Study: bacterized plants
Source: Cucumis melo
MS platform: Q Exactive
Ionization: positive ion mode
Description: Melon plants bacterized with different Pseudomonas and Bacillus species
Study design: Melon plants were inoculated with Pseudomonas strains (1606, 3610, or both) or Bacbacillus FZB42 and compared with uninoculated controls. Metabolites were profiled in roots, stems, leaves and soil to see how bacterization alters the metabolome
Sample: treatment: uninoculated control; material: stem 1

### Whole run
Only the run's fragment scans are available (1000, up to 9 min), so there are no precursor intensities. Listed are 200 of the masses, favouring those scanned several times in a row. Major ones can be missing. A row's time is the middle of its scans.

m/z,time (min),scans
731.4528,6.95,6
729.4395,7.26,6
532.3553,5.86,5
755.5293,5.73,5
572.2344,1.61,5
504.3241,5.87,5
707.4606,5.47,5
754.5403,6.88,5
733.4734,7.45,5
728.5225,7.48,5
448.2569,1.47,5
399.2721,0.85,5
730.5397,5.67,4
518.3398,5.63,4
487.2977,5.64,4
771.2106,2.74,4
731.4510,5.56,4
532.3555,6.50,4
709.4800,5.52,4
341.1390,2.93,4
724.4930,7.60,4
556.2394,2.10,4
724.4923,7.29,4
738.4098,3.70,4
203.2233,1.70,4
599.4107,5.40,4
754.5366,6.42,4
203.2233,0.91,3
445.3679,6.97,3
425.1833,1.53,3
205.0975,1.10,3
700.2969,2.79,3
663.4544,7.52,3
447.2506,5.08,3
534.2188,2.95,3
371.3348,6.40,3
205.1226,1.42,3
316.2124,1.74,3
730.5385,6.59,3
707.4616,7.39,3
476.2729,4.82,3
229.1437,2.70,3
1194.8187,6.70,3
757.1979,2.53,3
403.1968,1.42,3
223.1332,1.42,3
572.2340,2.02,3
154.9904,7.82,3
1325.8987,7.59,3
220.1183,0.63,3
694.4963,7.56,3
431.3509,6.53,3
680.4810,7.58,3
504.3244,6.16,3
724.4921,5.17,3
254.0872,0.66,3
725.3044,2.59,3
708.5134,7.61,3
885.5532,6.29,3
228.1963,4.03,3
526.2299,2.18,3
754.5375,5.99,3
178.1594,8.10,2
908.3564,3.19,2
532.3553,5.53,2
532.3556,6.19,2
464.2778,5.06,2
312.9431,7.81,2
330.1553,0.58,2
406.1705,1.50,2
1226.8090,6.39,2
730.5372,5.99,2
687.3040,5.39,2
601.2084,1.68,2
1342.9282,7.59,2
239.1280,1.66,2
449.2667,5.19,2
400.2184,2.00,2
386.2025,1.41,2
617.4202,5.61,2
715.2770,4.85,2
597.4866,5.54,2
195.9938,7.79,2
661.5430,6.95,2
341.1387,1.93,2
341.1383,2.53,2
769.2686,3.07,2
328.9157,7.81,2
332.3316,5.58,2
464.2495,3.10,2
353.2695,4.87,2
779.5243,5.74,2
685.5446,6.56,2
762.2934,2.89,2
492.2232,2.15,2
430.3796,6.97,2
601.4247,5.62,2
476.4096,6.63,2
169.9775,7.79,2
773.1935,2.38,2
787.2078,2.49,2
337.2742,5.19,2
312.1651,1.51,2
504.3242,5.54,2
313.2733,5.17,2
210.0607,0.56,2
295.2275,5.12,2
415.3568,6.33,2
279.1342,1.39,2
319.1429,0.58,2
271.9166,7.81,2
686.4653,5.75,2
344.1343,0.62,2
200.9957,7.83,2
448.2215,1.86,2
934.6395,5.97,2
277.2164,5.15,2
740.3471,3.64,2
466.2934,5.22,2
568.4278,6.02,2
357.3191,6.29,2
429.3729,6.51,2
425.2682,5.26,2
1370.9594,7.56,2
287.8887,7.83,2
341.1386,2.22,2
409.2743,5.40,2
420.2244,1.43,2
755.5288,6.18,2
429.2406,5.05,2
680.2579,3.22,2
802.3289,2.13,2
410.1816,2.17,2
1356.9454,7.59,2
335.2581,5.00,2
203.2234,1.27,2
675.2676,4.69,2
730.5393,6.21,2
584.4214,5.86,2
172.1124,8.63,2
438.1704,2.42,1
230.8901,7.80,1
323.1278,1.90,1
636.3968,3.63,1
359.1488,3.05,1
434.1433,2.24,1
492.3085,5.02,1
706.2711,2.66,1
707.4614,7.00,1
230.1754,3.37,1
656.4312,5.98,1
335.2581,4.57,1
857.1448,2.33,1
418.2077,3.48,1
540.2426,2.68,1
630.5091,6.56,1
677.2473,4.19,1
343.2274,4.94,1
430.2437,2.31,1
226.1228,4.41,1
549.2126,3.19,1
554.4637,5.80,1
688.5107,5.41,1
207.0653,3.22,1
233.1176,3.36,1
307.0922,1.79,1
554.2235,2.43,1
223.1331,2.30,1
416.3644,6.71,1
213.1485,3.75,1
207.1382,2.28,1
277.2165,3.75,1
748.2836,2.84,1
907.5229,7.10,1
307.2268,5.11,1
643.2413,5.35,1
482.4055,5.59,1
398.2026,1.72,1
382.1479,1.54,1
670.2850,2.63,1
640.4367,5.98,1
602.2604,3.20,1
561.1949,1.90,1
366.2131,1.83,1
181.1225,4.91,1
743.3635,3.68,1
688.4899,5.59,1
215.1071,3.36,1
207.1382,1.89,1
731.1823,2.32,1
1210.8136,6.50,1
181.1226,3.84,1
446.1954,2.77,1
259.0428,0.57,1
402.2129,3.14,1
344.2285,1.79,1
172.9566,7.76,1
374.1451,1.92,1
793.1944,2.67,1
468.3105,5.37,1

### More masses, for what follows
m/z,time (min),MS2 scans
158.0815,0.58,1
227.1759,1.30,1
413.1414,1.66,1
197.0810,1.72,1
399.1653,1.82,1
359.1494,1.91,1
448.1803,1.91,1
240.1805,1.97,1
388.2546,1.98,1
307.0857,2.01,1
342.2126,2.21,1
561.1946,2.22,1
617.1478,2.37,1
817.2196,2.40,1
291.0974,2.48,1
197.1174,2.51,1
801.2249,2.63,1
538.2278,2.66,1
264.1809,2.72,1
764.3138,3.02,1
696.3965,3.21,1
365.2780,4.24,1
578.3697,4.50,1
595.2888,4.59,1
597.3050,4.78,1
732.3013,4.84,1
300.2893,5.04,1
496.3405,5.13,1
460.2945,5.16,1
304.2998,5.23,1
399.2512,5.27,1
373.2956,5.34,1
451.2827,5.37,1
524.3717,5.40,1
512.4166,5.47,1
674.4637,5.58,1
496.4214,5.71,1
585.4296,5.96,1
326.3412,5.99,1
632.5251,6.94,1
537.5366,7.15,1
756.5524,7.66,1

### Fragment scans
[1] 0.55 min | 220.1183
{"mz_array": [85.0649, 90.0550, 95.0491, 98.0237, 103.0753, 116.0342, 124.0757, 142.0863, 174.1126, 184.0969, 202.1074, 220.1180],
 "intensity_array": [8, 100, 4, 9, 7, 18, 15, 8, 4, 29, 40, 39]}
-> [M+H]+, C9H17NO5, CC(C)(CO)C(O)C(=O)NCCC(=O)O, pantothenic acid [level 2].
Peaks:
85.0649 = C5H9O+
90.0550 = C3H8NO2+
95.0491 = C6H7O+
98.0237 = C4H4NO2+
103.0753 = C5H11O2+ (piece *C(O)C(C)(C)CO)
116.0342 = C4H6NO3+ (piece *C(=O)NCCC(=O)O)
124.0757 = C7H10NO+
142.0863 = C7H12NO2+ (C2H6O3 lost)
174.1126 = C8H16NO3+ (CH2O2 lost)
184.0969 = C9H14NO3+ (2 H2O lost)
202.1074 = C9H16NO4+ (H2O lost)
220.1180 = C9H18NO5+ precursor

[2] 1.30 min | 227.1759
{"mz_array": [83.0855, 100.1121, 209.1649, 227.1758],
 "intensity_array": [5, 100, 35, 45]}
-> Tentatively 1,8-diazacyclotetradecane-2,7-dione, O=C1CCCCC(=O)NCCCCCCN1 (C12H22N2O2, [M+H]+).
Chance of each structure for C12H22N2O2 [M+H]+:
0.65 1,8-diazacyclotetradecane-2,7-dione, O=C1CCCCC(=O)NCCCCCCN1
0.35 none of these
Peaks:
83.0855 = C6H11+
100.1121 = C6H14N+
209.1649 = C12H21N2O+ (H2O lost)
227.1758 = C12H23N2O2+ precursor

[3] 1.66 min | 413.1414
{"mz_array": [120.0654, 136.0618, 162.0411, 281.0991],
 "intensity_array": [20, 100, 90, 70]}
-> [M+H]+ of C15H20N6O8, probably N6-Threonylcarbamoyladenosine, CC(O)C(NC(=O)Nc1ncnc2c1ncn2C1OC(CO)C(O)C1O)C(=O)O. Class: Purine nucleosides.
Chance of each structure for C15H20N6O8 [M+H]+:
0.76 N6-Threonylcarbamoyladenosine, CC(O)C(NC(=O)Nc1ncnc2c1ncn2C1OC(CO)C(O)C1O)C(=O)O
0.24 none of these
Peaks:
120.0654 = C4H10NO3+ (piece *NC(C(=O)O)C(C)O)
136.0618 = C5H6N5+ protonated adenine
162.0411 = C6H4N5O+
281.0991 = C10H13N6O4+ (piece *n1cnc2c(NC(=O)NC(C(=O)O)C(C)O)ncnc21)

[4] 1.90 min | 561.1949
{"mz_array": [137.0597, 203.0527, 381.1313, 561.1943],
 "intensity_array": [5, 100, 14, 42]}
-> Likely Tanegoside (Not validated), COc1cc(C2OCC(C(OC3OC(CO)C(O)C(O)C3O)c3ccc(O)c(OC)c3)C2CO)ccc1O or a close isomer (C26H34O12, [M+Na]+).
Chance of each structure for C26H34O12 [M+Na]+:
0.18 Tanegoside (Not validated), COc1cc(C2OCC(C(OC3OC(CO)C(O)C(O)C3O)c3ccc(O)c(OC)c3)C2CO)ccc1O
0.82 none of these
Peaks:
137.0597 = C8H9O2+
203.0527 = C6H12NaO6+
381.1313 = C20H22NaO6+
561.1943 = C26H34NaO12+ precursor

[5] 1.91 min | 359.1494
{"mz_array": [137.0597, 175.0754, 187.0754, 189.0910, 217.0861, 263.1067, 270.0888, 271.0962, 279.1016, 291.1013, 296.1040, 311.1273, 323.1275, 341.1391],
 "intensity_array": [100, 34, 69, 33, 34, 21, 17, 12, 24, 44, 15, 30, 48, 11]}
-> C20H22O6, seen as [M+H]+. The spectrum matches pinoresinol, COc1cc(C2OCC3C(c4ccc(O)c(OC)c4)OCC23)ccc1O (MSI level 2).
Peaks:
137.0597 = C8H9O2+
175.0754 = C11H11O2+
187.0754 = C12H11O2+
189.0910 = C12H13O2+
217.0861 = C13H13O3+
263.1067 = C18H15O2+
270.0888 = C16H14O4+•
271.0962 = C16H15O4+ (C4H8O2 lost)
279.1016 = C18H15O3+
291.1013 = C19H15O3+
296.1040 = C18H16O4+•
311.1273 = C19H19O4+ (CH4O2 lost)
323.1275 = C20H19O4+ (2 H2O lost)
341.1391 = C20H21O5+ (H2O lost)

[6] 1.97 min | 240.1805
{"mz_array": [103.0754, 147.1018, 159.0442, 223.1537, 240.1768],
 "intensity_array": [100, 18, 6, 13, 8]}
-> Best structure, with high confidence: Tetraglyme, COCCOCCOCCOCCOC (C10H22O5, [M+NH4]+). Class: Organooxygen compounds.
Chance of each structure for C10H22O5 [M+NH4]+:
0.97 Tetraglyme, COCCOCCOCCOCCOC
0.03 none of these
Peaks:
103.0754 = C5H11O2+ (piece *CCOCCOC)
147.1018 = C7H15O3+ (piece *CCOCCOCCOC)
223.1537 = C10H23O5+ (NH3 lost)

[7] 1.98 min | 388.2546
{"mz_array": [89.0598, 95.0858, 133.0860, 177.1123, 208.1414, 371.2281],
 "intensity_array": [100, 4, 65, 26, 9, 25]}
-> [M+NH4]+ of C16H34O9, probably Octaethylene glycol, OCCOCCOCCOCCOCCOCCOCCOCCO.
Chance of each structure for C16H34O9 [M+NH4]+:
0.90 Octaethylene glycol, OCCOCCOCCOCCOCCOCCOCCOCCO
0.10 none of these
Peaks:
89.0598 = C4H9O2+ (piece *CCOCCO)
95.0858 = C7H11+
133.0860 = C6H13O3+ (piece *CCOCCOCCO)
177.1123 = C8H17O4+ (piece *CCOCCOCCOCCO)
371.2281 = C16H35O9+ (NH3 lost)

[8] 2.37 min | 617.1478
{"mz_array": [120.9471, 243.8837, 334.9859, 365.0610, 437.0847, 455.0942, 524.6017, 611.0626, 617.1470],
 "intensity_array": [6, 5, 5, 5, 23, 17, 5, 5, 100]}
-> Saponarin, O=c1cc(-c2ccc(O)cc2)oc2cc(OC3OC(CO)C(O)C(O)C3O)c(C3OC(CO)C(O)C(O)C3O)c(O)c12 or a close isomer (C27H30O15, [M+Na]+). A better scan would help confirm this.
Peaks:
334.9859 = C8H8NaO13+
437.0847 = C21H18NaO9+
455.0942 = C21H20NaO10+
617.1470 = C27H30NaO15+ precursor

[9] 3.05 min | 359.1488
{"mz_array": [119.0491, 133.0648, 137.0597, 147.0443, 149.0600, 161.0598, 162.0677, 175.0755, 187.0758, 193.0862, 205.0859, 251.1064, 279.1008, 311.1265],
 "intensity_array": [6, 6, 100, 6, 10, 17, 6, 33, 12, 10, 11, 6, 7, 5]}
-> [M+H-H2O]+ of C20H24O7; a weak lead is COc1cc(C(O)C(CO)Oc2ccc(C=CCO)cc2OC)ccc1O or something close to it.
Chance of each structure for C20H24O7 [M+H-H2O]+:
0.35 COc1cc(C(O)C(CO)Oc2ccc(C=CCO)cc2OC)ccc1O
0.65 none of these
Peaks:
119.0491 = C8H7O+
133.0648 = C9H9O+
137.0597 = C8H9O2+
147.0443 = C9H7O2+
149.0600 = C9H9O2+
161.0598 = C10H9O2+
175.0755 = C11H11O2+
187.0758 = C12H11O2+
193.0862 = C11H13O3+
205.0859 = C12H13O3+
251.1064 = C17H15O2+
279.1008 = C18H15O3+

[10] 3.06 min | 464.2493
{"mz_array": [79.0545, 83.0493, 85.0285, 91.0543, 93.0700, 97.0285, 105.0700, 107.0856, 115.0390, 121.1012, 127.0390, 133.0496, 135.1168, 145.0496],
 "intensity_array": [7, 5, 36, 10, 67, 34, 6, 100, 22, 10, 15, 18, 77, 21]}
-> Level 3: C21H34O10 | [M+NH4]+ | C1(O)C(COC2OCC(O)(CO)C2O)OC(OCC2=CCC3CC2C3(C)C)C(O)C1O or isomer The spectrum does not separate it from [(1S,5R)-6,6-Dimethylbicyclo[3.1.1]hept-2-en-2-yl]methyl 6-O-alpha-L-arabinopyranosyl-beta-D-glucopyranoside (CC1(C)C2CC=C(COC3OC(COC4OCC(O)C(O)C4O)C(O)C(O)C3O)C1C2).
Peaks:
79.0545 = C6H7+
85.0285 = C4H5O2+
91.0543 = C7H7+
93.0700 = C7H9+
97.0285 = C5H5O2+
105.0700 = C8H9+
107.0856 = C8H11+
115.0390 = C5H7O3+
127.0390 = C6H7O3+
133.0496 = C5H9O4+
135.1168 = C10H15+
145.0496 = C6H9O4+

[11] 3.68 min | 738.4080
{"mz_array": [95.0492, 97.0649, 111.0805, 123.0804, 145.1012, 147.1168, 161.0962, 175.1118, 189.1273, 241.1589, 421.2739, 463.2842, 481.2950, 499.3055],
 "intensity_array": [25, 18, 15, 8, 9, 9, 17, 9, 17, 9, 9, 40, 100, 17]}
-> C38H56O13, seen as [M+NH4]+. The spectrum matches Cucurbitacin B 2-O-beta-D-glucoside, C12CC(OC3OC(CO)C(O)C(O)C3O)C(=O)C(C)(C)C1=CCC1C2(C)C(=O)CC2(C)C(C(C)(O)C(=O)C=CC(C)(C)OC(C)=O)C(O)CC12C (MSI level 2). A positional isomer or stereoisomer could give the same spectrum.
Peaks:
95.0492 = C6H7O+
97.0649 = C6H9O+
111.0805 = C7H11O+
123.0804 = C8H11O+
145.1012 = C11H13+
147.1168 = C11H15+
161.0962 = C11H13O+
175.1118 = C12H15O+
189.1273 = C13H17O+
241.1589 = C17H21O+
421.2739 = C28H37O3+
481.2950 = C30H41O5+

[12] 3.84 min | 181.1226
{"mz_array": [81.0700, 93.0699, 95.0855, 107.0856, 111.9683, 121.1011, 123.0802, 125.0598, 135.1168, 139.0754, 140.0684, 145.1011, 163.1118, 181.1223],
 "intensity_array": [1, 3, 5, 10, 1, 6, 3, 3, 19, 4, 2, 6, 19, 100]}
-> [M+H]+, C11H16O2, CC1(C)CCCC2(C)OC(=O)C=C12, Dihydroactinidiolide [level 2].
Peaks:
81.0700 = C6H9+
93.0699 = C7H9+ (C4H8O2 lost)
95.0855 = C7H11+ (C4H6O2 lost)
107.0856 = C8H11+ (C3H6O2 lost)
121.1011 = C9H13+ (C2H4O2 lost)
123.0802 = C8H11O+ (C3H6O lost)
125.0598 = C7H9O2+ (C4H8 lost)
135.1168 = C10H15+ (CH2O2 lost)
139.0754 = C8H11O2+ (C3H6 lost)
145.1011 = C11H13+ (2 H2O lost)
163.1118 = C11H15O+ (H2O lost)
181.1223 = C11H17O2+ precursor

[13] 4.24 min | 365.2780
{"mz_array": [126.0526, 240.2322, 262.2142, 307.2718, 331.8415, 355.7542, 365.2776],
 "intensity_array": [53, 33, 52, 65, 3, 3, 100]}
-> Lauramidopropyl betaine, CCCCCCCCCCCC(=O)NCCC[N+](C)(C)CC(=O)[O-] or a close isomer (C19H38N2O3, [M+Na]+).
Peaks:
126.0526 = C4H9NNaO2+
240.2322 = C15H30NO+
262.2142 = C15H29NNaO+
307.2718 = C17H36N2NaO+ (C2H2O2 lost)
365.2776 = C19H38N2NaO3+ precursor

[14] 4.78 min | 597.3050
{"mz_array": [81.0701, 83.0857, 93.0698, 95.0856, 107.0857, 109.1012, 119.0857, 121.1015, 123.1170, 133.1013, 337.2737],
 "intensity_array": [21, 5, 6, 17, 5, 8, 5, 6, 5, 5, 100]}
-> A weak lead: LPI 18:2, C27H49O12P, [M+H]+.
Peaks:
81.0701 = C6H9+
83.0857 = C6H11+
93.0698 = C7H9+
95.0856 = C7H11+
107.0857 = C8H11+
109.1012 = C8H13+
119.0857 = C9H11+
121.1015 = C9H13+
123.1170 = C9H15+
133.1013 = C10H13+
337.2737 = C21H37O3+

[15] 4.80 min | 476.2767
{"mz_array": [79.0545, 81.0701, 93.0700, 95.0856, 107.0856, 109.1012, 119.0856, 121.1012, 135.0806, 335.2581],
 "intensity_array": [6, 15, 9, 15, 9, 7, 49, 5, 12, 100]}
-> lysophosphatidylethanolamine; LPE 18:3; C23H42NO7P; [M+H]+.
Peaks:
79.0545 = C6H7+
81.0701 = C6H9+
93.0700 = C7H9+
95.0856 = C7H11+
107.0856 = C8H11+
109.1012 = C8H13+
119.0856 = C9H11+
121.1012 = C9H13+
135.0806 = C9H11O+
335.2581 = C21H35O3+

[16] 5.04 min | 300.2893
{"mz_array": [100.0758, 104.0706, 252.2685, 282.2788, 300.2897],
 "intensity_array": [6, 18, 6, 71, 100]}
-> Tentative: SPB 18:1;O2 (C18H37NO2, [M+H]+).
Peaks:
252.2685 = C17H34N+ (CH4O2 lost)
282.2788 = C18H36NO+ (H2O lost)
300.2897 = C18H38NO2+ precursor

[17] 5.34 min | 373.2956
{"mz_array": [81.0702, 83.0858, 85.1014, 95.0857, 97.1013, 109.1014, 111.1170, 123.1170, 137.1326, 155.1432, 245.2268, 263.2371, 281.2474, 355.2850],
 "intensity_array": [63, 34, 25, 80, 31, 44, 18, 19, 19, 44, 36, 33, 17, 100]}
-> A weak lead: MG 18:1;O, C21H40O5, [M+H]+.
Peaks:
81.0702 = C6H9+
83.0858 = C6H11+
85.1014 = C6H13+
95.0857 = C7H11+
97.1013 = C7H13+
109.1014 = C8H13+
111.1170 = C8H15+
123.1170 = C9H15+
137.1326 = C10H17+
155.1432 = C10H19O+
245.2268 = C18H29+
263.2371 = C18H31O+
281.2474 = C18H33O2+ (C3H8O3 lost)
355.2850 = C21H39O4+ (H2O lost)

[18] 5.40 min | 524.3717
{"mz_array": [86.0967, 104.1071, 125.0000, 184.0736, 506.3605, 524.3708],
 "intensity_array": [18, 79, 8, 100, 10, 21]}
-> Level 3: LPC 18:0 | C26H54NO7P | [M+H]+. Branching and the place of the chain on the backbone are not determined.
Peaks:
86.0967 = C5H12N+
104.1071 = C5H14NO+
125.0000 = C2H6O4P+
184.0736 = C5H15NO4P+
506.3605 = C26H53NO6P+ (H2O lost)
524.3708 = C26H55NO7P+ precursor

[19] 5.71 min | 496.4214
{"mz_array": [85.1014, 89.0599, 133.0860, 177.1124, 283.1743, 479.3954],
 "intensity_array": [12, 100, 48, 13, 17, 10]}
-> [M+NH4]+ of C26H54O7; a weak lead is 3,6,9,12,15,18-Hexaoxadotriacontan-1-ol, CCCCCCCCCCCCCCOCCOCCOCCOCCOCCOCCO or something close to it.
Peaks:
85.1014 = C6H13+
283.1743 = C12H27O7+
479.3954 = C26H55O7+ (NH3 lost)

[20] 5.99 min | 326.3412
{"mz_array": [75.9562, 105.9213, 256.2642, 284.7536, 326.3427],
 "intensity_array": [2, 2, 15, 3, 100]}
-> [M+H]+ of C21H43NO; a weak lead is amylamine-C16:0, CCCCCCCCCCCCCCCC(=O)NCCCCC or something close to it.
Peaks:
256.2642 = C16H34NO+ (C5H10 lost)
326.3427 = C21H44NO+ precursor

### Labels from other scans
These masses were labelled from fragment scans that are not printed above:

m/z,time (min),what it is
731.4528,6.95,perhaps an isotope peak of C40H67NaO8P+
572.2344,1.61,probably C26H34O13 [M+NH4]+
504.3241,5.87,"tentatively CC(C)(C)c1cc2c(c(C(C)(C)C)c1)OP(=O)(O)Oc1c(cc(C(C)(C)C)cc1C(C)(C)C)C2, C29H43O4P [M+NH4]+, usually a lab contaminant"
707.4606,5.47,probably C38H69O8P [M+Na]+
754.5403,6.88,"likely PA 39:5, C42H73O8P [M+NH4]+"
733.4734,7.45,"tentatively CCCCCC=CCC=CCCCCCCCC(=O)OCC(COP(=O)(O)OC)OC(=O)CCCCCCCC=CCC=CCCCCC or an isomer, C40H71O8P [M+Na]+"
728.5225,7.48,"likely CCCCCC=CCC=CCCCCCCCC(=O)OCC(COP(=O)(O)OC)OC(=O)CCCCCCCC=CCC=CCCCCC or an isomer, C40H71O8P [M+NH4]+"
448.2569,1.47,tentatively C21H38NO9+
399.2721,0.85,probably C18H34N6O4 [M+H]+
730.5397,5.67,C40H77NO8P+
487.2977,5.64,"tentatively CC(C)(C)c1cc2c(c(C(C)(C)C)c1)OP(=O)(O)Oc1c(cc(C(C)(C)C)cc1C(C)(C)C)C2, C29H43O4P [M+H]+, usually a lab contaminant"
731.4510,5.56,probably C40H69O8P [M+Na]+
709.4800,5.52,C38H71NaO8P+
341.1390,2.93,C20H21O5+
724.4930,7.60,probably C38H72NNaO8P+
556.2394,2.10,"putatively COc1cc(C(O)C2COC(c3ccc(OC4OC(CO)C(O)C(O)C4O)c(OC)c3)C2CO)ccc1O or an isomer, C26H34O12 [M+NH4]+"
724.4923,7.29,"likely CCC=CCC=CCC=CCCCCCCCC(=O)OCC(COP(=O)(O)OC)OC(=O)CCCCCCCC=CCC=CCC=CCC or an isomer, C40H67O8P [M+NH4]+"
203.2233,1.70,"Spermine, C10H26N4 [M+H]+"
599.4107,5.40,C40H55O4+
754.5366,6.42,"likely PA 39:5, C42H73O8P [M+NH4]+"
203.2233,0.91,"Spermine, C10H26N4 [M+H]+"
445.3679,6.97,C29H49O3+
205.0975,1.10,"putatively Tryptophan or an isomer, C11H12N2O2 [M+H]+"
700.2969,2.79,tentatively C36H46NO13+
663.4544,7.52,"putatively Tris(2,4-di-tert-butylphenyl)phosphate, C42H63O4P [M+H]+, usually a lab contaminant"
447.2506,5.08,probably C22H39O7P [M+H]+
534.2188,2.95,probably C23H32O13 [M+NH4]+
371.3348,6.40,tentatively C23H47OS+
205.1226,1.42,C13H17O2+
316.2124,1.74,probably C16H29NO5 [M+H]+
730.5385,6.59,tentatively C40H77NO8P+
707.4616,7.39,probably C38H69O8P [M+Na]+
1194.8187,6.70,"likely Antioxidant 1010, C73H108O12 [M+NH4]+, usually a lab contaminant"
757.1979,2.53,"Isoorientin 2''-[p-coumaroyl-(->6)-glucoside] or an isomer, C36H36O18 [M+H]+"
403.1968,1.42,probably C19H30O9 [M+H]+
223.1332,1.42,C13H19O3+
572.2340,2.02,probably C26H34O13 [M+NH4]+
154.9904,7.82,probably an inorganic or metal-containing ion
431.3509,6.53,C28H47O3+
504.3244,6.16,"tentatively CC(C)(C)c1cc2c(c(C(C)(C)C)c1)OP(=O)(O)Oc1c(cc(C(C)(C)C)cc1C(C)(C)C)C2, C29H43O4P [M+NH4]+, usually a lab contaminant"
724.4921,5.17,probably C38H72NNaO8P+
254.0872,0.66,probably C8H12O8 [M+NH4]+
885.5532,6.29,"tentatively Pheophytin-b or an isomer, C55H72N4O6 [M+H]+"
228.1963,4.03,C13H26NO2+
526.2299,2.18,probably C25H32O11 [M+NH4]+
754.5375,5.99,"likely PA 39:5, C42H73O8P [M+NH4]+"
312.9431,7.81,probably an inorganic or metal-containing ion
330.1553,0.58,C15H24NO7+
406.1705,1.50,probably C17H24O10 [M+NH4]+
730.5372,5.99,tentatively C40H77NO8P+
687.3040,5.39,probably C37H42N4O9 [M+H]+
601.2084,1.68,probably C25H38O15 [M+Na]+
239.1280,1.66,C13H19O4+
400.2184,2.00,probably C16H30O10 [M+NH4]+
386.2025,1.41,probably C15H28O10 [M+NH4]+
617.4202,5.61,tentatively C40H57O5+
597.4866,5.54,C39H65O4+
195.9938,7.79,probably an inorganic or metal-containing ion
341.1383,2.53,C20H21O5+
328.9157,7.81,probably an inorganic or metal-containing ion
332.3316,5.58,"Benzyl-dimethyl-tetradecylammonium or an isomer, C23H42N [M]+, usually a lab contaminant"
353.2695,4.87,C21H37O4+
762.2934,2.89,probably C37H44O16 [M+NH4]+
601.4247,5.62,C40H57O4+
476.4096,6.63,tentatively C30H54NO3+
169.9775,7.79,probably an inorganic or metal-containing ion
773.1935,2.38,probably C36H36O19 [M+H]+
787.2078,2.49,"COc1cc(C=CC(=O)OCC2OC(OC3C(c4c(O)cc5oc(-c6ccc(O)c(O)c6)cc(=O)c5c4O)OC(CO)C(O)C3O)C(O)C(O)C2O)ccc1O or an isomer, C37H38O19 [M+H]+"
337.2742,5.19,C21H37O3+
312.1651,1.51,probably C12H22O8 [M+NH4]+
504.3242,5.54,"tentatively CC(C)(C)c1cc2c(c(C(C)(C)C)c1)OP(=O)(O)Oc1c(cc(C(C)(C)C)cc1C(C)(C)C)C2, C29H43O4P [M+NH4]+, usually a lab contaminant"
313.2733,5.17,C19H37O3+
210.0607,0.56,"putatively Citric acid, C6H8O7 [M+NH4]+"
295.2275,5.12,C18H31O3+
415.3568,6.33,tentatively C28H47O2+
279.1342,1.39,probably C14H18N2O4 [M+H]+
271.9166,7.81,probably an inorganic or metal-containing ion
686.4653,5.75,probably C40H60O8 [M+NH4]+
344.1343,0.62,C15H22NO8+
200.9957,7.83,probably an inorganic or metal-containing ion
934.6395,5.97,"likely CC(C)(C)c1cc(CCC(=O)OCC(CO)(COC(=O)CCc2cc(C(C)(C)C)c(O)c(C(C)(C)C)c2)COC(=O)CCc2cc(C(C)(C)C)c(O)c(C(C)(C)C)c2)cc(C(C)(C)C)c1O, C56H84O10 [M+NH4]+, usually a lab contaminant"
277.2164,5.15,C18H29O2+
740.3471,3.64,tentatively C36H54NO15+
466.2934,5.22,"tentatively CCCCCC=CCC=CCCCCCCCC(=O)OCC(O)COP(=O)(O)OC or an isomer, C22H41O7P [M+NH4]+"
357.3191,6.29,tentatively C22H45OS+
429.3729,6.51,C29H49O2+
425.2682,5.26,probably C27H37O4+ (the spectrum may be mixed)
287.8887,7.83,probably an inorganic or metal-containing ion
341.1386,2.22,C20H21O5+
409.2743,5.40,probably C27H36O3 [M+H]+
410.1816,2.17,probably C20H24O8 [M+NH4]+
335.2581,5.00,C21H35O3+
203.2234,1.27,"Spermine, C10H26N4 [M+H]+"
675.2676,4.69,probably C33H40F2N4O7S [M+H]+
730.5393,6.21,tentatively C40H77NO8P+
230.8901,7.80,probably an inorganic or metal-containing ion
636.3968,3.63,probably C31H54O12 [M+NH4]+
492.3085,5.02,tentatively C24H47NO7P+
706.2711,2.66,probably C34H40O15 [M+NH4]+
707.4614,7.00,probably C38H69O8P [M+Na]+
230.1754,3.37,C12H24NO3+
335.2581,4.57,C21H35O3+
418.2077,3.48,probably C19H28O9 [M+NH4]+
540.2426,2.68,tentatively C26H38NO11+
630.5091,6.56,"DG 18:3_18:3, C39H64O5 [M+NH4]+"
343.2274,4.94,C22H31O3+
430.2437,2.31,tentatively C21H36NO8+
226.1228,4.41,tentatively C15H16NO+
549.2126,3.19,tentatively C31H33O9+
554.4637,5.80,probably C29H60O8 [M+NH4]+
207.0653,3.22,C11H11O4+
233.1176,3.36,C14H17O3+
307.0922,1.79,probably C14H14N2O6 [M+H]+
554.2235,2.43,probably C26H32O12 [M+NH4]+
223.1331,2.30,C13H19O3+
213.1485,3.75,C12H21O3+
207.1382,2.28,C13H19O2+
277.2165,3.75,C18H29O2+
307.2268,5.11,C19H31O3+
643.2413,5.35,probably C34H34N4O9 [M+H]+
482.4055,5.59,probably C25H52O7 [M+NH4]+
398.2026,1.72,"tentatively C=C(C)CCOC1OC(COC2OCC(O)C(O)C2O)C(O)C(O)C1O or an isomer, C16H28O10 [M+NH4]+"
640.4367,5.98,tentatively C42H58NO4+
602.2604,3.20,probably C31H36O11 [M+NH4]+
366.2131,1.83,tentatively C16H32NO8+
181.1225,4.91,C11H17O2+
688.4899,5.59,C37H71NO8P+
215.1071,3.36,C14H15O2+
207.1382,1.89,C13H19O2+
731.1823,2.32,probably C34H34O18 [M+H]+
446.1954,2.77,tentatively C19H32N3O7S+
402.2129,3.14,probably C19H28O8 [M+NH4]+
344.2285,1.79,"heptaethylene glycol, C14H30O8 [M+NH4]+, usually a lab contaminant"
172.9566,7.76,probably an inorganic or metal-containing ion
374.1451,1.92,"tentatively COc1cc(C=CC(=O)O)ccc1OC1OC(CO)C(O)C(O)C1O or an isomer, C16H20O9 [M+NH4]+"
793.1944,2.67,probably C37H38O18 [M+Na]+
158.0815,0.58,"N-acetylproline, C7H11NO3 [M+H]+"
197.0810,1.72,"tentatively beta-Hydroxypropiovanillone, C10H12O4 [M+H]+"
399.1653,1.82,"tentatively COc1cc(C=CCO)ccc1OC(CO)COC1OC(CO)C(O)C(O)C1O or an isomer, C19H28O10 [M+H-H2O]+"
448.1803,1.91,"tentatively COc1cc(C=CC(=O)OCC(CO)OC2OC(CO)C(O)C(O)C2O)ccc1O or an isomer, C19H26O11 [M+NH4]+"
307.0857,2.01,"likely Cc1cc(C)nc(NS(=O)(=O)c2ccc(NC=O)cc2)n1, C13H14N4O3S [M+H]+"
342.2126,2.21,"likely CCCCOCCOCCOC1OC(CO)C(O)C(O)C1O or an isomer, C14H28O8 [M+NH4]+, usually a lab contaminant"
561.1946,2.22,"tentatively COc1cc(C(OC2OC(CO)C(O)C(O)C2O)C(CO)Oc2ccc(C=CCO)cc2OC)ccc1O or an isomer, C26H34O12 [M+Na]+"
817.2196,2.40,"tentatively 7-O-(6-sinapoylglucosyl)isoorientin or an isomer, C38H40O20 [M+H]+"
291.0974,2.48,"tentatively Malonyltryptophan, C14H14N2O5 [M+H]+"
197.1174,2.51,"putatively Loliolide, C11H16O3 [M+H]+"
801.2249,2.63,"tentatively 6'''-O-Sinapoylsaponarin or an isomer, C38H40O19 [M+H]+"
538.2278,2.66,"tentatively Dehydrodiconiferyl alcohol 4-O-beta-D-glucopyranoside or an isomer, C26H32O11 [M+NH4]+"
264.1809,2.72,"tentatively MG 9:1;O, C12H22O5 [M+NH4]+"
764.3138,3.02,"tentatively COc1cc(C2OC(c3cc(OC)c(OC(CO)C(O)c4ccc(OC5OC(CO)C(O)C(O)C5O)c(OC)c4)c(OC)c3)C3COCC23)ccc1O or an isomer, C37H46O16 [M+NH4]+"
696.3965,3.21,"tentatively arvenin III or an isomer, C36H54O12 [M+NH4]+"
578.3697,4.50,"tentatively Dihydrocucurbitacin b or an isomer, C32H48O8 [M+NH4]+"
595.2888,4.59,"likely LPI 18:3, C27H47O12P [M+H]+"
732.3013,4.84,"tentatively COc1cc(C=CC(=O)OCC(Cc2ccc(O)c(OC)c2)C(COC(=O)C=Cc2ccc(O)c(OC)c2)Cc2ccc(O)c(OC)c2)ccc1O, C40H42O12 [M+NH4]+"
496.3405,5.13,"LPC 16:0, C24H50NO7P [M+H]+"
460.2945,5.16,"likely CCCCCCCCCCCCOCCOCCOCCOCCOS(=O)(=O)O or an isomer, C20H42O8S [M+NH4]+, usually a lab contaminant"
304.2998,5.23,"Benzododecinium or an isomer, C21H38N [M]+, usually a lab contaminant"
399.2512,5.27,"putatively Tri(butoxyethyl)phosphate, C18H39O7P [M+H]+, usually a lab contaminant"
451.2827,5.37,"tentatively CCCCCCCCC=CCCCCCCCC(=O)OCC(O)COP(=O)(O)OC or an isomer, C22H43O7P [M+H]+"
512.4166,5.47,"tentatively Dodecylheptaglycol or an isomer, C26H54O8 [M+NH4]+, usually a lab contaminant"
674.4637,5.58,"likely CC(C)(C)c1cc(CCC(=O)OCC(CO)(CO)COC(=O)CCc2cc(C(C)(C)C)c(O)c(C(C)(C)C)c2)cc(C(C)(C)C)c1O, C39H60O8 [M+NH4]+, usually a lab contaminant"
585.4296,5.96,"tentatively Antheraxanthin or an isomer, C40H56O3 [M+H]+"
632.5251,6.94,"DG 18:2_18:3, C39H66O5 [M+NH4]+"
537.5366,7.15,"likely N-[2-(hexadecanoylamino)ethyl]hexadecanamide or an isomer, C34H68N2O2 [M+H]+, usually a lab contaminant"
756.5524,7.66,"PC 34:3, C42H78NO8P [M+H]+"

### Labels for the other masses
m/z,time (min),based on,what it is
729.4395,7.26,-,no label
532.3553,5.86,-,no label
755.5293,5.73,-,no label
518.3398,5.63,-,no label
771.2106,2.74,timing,probably [M+H]+ of the molecule that gives 793.1944 (C37H38O18)
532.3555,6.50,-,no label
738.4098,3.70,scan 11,"putatively Cucurbitacin B 2-O-beta-D-glucoside or an isomer, C38H56O13 [M+NH4]+"
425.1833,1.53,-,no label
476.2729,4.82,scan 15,"LPE 18:3, C23H42NO7P [M+H]+"
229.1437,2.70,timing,probably [M+H-H2O]+ of the molecule that gives 264.1809 (tentatively MG 9:1;O)
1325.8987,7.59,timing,"probably [2M+H]+ of the molecule that gives 663.4544 (putatively Tris(2,4-di-tert-butylphenyl)phosphate), usually a lab contaminant"
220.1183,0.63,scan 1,"putatively pantothenic acid, C9H17NO5 [M+H]+"
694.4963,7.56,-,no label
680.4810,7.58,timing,"probably [M+NH4]+ of the molecule that gives 663.4544 (putatively Tris(2,4-di-tert-butylphenyl)phosphate), usually a lab contaminant"
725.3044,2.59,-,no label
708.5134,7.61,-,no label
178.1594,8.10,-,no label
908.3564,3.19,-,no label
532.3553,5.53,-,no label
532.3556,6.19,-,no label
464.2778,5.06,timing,probably [M+NH4]+ of the molecule that gives 447.2506 (C22H39O7P)
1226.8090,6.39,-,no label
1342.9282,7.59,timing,"probably [2M+NH4]+ of the molecule that gives 663.4544 (putatively Tris(2,4-di-tert-butylphenyl)phosphate), usually a lab contaminant"
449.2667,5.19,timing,probably [M+H]+ of the molecule that gives 466.2934 (tentatively CCCCCC=CCC=CCCCCCCCC(=O)OCC(O)COP(=O)(O)OC or an isomer)
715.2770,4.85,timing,probably [M+H]+ of the molecule that gives 732.3013 (C40H42O12)
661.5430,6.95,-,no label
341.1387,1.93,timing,probably [M+H-H2O]+ of the molecule that gives 359.1494 (putatively pinoresinol)
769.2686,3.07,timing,probably [M+Na]+ of the molecule that gives 764.3138 (C37H46O16)
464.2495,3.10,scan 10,"tentatively CC1(C)C2CC=C(COC3OC(COC4OCC(O)(CO)C4O)C(O)C(O)C3O)C1C2 or an isomer, C21H34O10 [M+NH4]+"
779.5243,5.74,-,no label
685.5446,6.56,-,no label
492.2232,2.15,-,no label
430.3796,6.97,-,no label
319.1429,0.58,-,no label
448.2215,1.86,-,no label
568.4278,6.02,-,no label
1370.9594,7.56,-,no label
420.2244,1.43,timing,probably [M+NH4]+ of the molecule that gives 403.1968 (C19H30O9)
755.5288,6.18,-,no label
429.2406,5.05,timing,probably [M+H-H2O]+ of the molecule that gives 447.2506 (C22H39O7P)
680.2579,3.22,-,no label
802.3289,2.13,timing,probably [2M+NH4]+ of the molecule that gives 410.1816 (C20H24O8)
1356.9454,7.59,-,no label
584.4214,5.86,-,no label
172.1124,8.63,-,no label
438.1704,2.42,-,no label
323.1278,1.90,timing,probably [M+H-2H2O]+ of the molecule that gives 359.1494 (putatively pinoresinol)
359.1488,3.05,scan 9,"tentatively COc1cc(C(O)C(CO)Oc2ccc(C=CCO)cc2OC)ccc1O or an isomer, C20H24O7 [M+H-H2O]+"
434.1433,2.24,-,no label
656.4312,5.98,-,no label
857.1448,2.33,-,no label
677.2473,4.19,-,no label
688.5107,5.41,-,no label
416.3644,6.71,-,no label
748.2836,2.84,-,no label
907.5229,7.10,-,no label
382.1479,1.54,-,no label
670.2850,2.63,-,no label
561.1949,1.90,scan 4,"likely Tanegoside (Not validated) or an isomer, C26H34O12 [M+Na]+"
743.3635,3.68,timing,probably [M+Na]+ of the molecule that gives 738.4098 (putatively Cucurbitacin B 2-O-beta-D-glucoside or an isomer)
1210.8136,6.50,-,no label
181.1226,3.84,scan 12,"putatively Dihydroactinidiolide, C11H16O2 [M+H]+"
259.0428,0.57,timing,probably [M+Na]+ of the molecule that gives 254.0872 (C8H12O8)
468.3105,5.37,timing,probably [M+NH4]+ of the molecule that gives 451.2827 (tentatively CCCCCCCCC=CCCCCCCCC(=O)OCC(O)COP(=O)(O)OC or an isomer)
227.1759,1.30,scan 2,"tentatively 1,8-diazacyclotetradecane-2,7-dione, C12H22N2O2 [M+H]+, usually a lab contaminant"
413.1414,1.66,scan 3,"likely N6-Threonylcarbamoyladenosine, C15H20N6O8 [M+H]+"
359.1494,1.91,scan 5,"putatively pinoresinol, C20H22O6 [M+H]+"
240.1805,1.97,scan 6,"Tetraglyme, C10H22O5 [M+NH4]+, usually a lab contaminant"
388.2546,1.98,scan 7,"likely Octaethylene glycol, C16H34O9 [M+NH4]+, usually a lab contaminant"
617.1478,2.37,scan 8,"likely Saponarin or an isomer, C27H30O15 [M+Na]+"
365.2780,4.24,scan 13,"Lauramidopropyl betaine or an isomer, C19H38N2O3 [M+Na]+, usually a lab contaminant"
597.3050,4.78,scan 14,"tentatively LPI 18:2, C27H49O12P [M+H]+"
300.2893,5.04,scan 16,"tentatively SPB 18:1;O2 or an isomer, C18H37NO2 [M+H]+"
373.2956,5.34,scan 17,"tentatively MG 18:1;O, C21H40O5 [M+H]+"
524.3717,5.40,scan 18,"LPC 18:0, C26H54NO7P [M+H]+"
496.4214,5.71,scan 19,"tentatively 3,6,9,12,15,18-Hexaoxadotriacontan-1-ol or an isomer, C26H54O7 [M+NH4]+, usually a lab contaminant"
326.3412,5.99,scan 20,"tentatively amylamine-C16:0 or an isomer, C21H43NO [M+H]+, usually a lab contaminant"

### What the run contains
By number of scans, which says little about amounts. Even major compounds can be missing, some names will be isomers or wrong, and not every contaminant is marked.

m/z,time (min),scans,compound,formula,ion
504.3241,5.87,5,"tentatively CC(C)(C)c1cc2c(c(C(C)(C)C)c1)OP(=O)(O)Oc1c(cc(C(C)(C)C)cc1C(C)(C)C)C2, usually a lab contaminant",C29H43O4P,[M+NH4]+
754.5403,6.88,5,likely PA 39:5,C42H73O8P,[M+NH4]+
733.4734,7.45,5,tentatively CCCCCC=CCC=CCCCCCCCC(=O)OCC(COP(=O)(O)OC)OC(=O)CCCCCCCC=CCC=CCCCCC or an isomer,C40H71O8P,[M+Na]+
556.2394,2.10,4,putatively COc1cc(C(O)C2COC(c3ccc(OC4OC(CO)C(O)C(O)C4O)c(OC)c3)C2CO)ccc1O or an isomer,C26H34O12,[M+NH4]+
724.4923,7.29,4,likely CCC=CCC=CCC=CCCCCCCCC(=O)OCC(COP(=O)(O)OC)OC(=O)CCCCCCCC=CCC=CCC=CCC or an isomer,C40H67O8P,[M+NH4]+
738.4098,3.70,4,putatively Cucurbitacin B 2-O-beta-D-glucoside or an isomer,C38H56O13,[M+NH4]+
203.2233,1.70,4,Spermine,C10H26N4,[M+H]+
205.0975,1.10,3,putatively Tryptophan or an isomer,C11H12N2O2,[M+H]+
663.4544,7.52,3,"putatively Tris(2,4-di-tert-butylphenyl)phosphate, usually a lab contaminant",C42H63O4P,[M+H]+
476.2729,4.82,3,LPE 18:3,C23H42NO7P,[M+H]+
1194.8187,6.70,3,"likely Antioxidant 1010, usually a lab contaminant",C73H108O12,[M+NH4]+
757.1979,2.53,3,Isoorientin 2''-[p-coumaroyl-(->6)-glucoside] or an isomer,C36H36O18,[M+H]+
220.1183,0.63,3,putatively pantothenic acid,C9H17NO5,[M+H]+
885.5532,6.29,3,tentatively Pheophytin-b or an isomer,C55H72N4O6,[M+H]+
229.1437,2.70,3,tentatively MG 9:1;O,C12H22O5,probably [M+H-H2O]+
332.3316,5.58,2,"Benzyl-dimethyl-tetradecylammonium or an isomer, usually a lab contaminant",C23H42N,[M]+
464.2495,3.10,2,tentatively CC1(C)C2CC=C(COC3OC(COC4OCC(O)(CO)C4O)C(O)C(O)C3O)C1C2 or an isomer,C21H34O10,[M+NH4]+
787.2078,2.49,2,COc1cc(C=CC(=O)OCC2OC(OC3C(c4c(O)cc5oc(-c6ccc(O)c(O)c6)cc(=O)c5c4O)OC(CO)C(O)C3O)C(O)C(O)C2O)ccc1O or an isomer,C37H38O19,[M+H]+
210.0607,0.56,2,putatively Citric acid,C6H8O7,[M+NH4]+
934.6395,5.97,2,"likely CC(C)(C)c1cc(CCC(=O)OCC(CO)(COC(=O)CCc2cc(C(C)(C)C)c(O)c(C(C)(C)C)c2)COC(=O)CCc2cc(C(C)(C)C)c(O)c(C(C)(C)C)c2)cc(C(C)(C)C)c1O, usually a lab contaminant",C56H84O10,[M+NH4]+
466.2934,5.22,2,tentatively CCCCCC=CCC=CCCCCCCCC(=O)OCC(O)COP(=O)(O)OC or an isomer,C22H41O7P,[M+NH4]+
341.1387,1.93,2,putatively pinoresinol,C20H22O6,probably [M+H-H2O]+
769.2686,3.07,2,tentatively COc1cc(C2OC(c3cc(OC)c(OC(CO)C(O)c4ccc(OC5OC(CO)C(O)C(O)C5O)c(OC)c4)c(OC)c3)C3COCC23)ccc1O or an isomer,C37H46O16,probably [M+Na]+
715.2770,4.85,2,tentatively COc1cc(C=CC(=O)OCC(Cc2ccc(O)c(OC)c2)C(COC(=O)C=Cc2ccc(O)c(OC)c2)Cc2ccc(O)c(OC)c2)ccc1O,C40H42O12,probably [M+H]+
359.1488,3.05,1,tentatively COc1cc(C(O)C(CO)Oc2ccc(C=CCO)cc2OC)ccc1O or an isomer,C20H24O7,[M+H-H2O]+
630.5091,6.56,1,DG 18:3_18:3,C39H64O5,[M+NH4]+
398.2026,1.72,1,tentatively C=C(C)CCOC1OC(COC2OCC(O)C(O)C2O)C(O)C(O)C1O or an isomer,C16H28O10,[M+NH4]+
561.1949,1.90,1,likely Tanegoside (Not validated) or an isomer,C26H34O12,[M+Na]+
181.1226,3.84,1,putatively Dihydroactinidiolide,C11H16O2,[M+H]+
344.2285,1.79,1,"heptaethylene glycol, usually a lab contaminant",C14H30O8,[M+NH4]+
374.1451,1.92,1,tentatively COc1cc(C=CC(=O)O)ccc1OC1OC(CO)C(O)C(O)C1O or an isomer,C16H20O9,[M+NH4]+
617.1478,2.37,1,likely Saponarin or an isomer,C27H30O15,[M+Na]+
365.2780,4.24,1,"Lauramidopropyl betaine or an isomer, usually a lab contaminant",C19H38N2O3,[M+Na]+
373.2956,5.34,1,tentatively MG 18:1;O,C21H40O5,[M+H]+
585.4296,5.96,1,tentatively Antheraxanthin or an isomer,C40H56O3,[M+H]+
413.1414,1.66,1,likely N6-Threonylcarbamoyladenosine,C15H20N6O8,[M+H]+
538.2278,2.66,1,tentatively Dehydrodiconiferyl alcohol 4-O-beta-D-glucopyranoside or an isomer,C26H32O11,[M+NH4]+
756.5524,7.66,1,PC 34:3,C42H78NO8P,[M+H]+
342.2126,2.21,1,"likely CCCCOCCOCCOC1OC(CO)C(O)C(O)C1O or an isomer, usually a lab contaminant",C14H28O8,[M+NH4]+
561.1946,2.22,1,tentatively COc1cc(C(OC2OC(CO)C(O)C(O)C2O)C(CO)Oc2ccc(C=CCO)cc2OC)ccc1O or an isomer,C26H34O12,[M+Na]+
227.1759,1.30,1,"tentatively 1,8-diazacyclotetradecane-2,7-dione, usually a lab contaminant",C12H22N2O2,[M+H]+
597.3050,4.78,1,tentatively LPI 18:2,C27H49O12P,[M+H]+
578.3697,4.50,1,tentatively Dihydrocucurbitacin b or an isomer,C32H48O8,[M+NH4]+
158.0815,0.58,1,N-acetylproline,C7H11NO3,[M+H]+
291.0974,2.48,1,tentatively Malonyltryptophan,C14H14N2O5,[M+H]+
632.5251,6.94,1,DG 18:2_18:3,C39H66O5,[M+NH4]+
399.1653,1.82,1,tentatively COc1cc(C=CCO)ccc1OC(CO)COC1OC(CO)C(O)C(O)C1O or an isomer,C19H28O10,[M+H-H2O]+
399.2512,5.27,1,"putatively Tri(butoxyethyl)phosphate, usually a lab contaminant",C18H39O7P,[M+H]+
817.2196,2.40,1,tentatively 7-O-(6-sinapoylglucosyl)isoorientin or an isomer,C38H40O20,[M+H]+
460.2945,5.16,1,"likely CCCCCCCCCCCCOCCOCCOCCOCCOS(=O)(=O)O or an isomer, usually a lab contaminant",C20H42O8S,[M+NH4]+
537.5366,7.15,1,"likely N-[2-(hexadecanoylamino)ethyl]hexadecanamide or an isomer, usually a lab contaminant",C34H68N2O2,[M+H]+
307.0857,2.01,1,likely Cc1cc(C)nc(NS(=O)(=O)c2ccc(NC=O)cc2)n1,C13H14N4O3S,[M+H]+
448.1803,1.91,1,tentatively COc1cc(C=CC(=O)OCC(CO)OC2OC(CO)C(O)C(O)C2O)ccc1O or an isomer,C19H26O11,[M+NH4]+
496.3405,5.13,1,LPC 16:0,C24H50NO7P,[M+H]+
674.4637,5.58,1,"likely CC(C)(C)c1cc(CCC(=O)OCC(CO)(CO)COC(=O)CCc2cc(C(C)(C)C)c(O)c(C(C)(C)C)c2)cc(C(C)(C)C)c1O, usually a lab contaminant",C39H60O8,[M+NH4]+
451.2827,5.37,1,tentatively CCCCCCCCC=CCCCCCCCC(=O)OCC(O)COP(=O)(O)OC or an isomer,C22H43O7P,[M+H]+
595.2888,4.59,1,likely LPI 18:3,C27H47O12P,[M+H]+
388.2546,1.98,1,"likely Octaethylene glycol, usually a lab contaminant",C16H34O9,[M+NH4]+
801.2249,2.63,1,tentatively 6'''-O-Sinapoylsaponarin or an isomer,C38H40O19,[M+H]+
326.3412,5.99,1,"tentatively amylamine-C16:0 or an isomer, usually a lab contaminant",C21H43NO,[M+H]+
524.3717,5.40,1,LPC 18:0,C26H54NO7P,[M+H]+
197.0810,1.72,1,tentatively beta-Hydroxypropiovanillone,C10H12O4,[M+H]+
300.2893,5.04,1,tentatively SPB 18:1;O2 or an isomer,C18H37NO2,[M+H]+
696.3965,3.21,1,tentatively arvenin III or an isomer,C36H54O12,[M+NH4]+
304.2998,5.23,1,"Benzododecinium or an isomer, usually a lab contaminant",C21H38N,[M]+
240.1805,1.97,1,"Tetraglyme, usually a lab contaminant",C10H22O5,[M+NH4]+
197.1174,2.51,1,putatively Loliolide,C11H16O3,[M+H]+
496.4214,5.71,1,"tentatively 3,6,9,12,15,18-Hexaoxadotriacontan-1-ol or an isomer, usually a lab contaminant",C26H54O7,[M+NH4]+
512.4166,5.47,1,"tentatively Dodecylheptaglycol or an isomer, usually a lab contaminant",C26H54O8,[M+NH4]+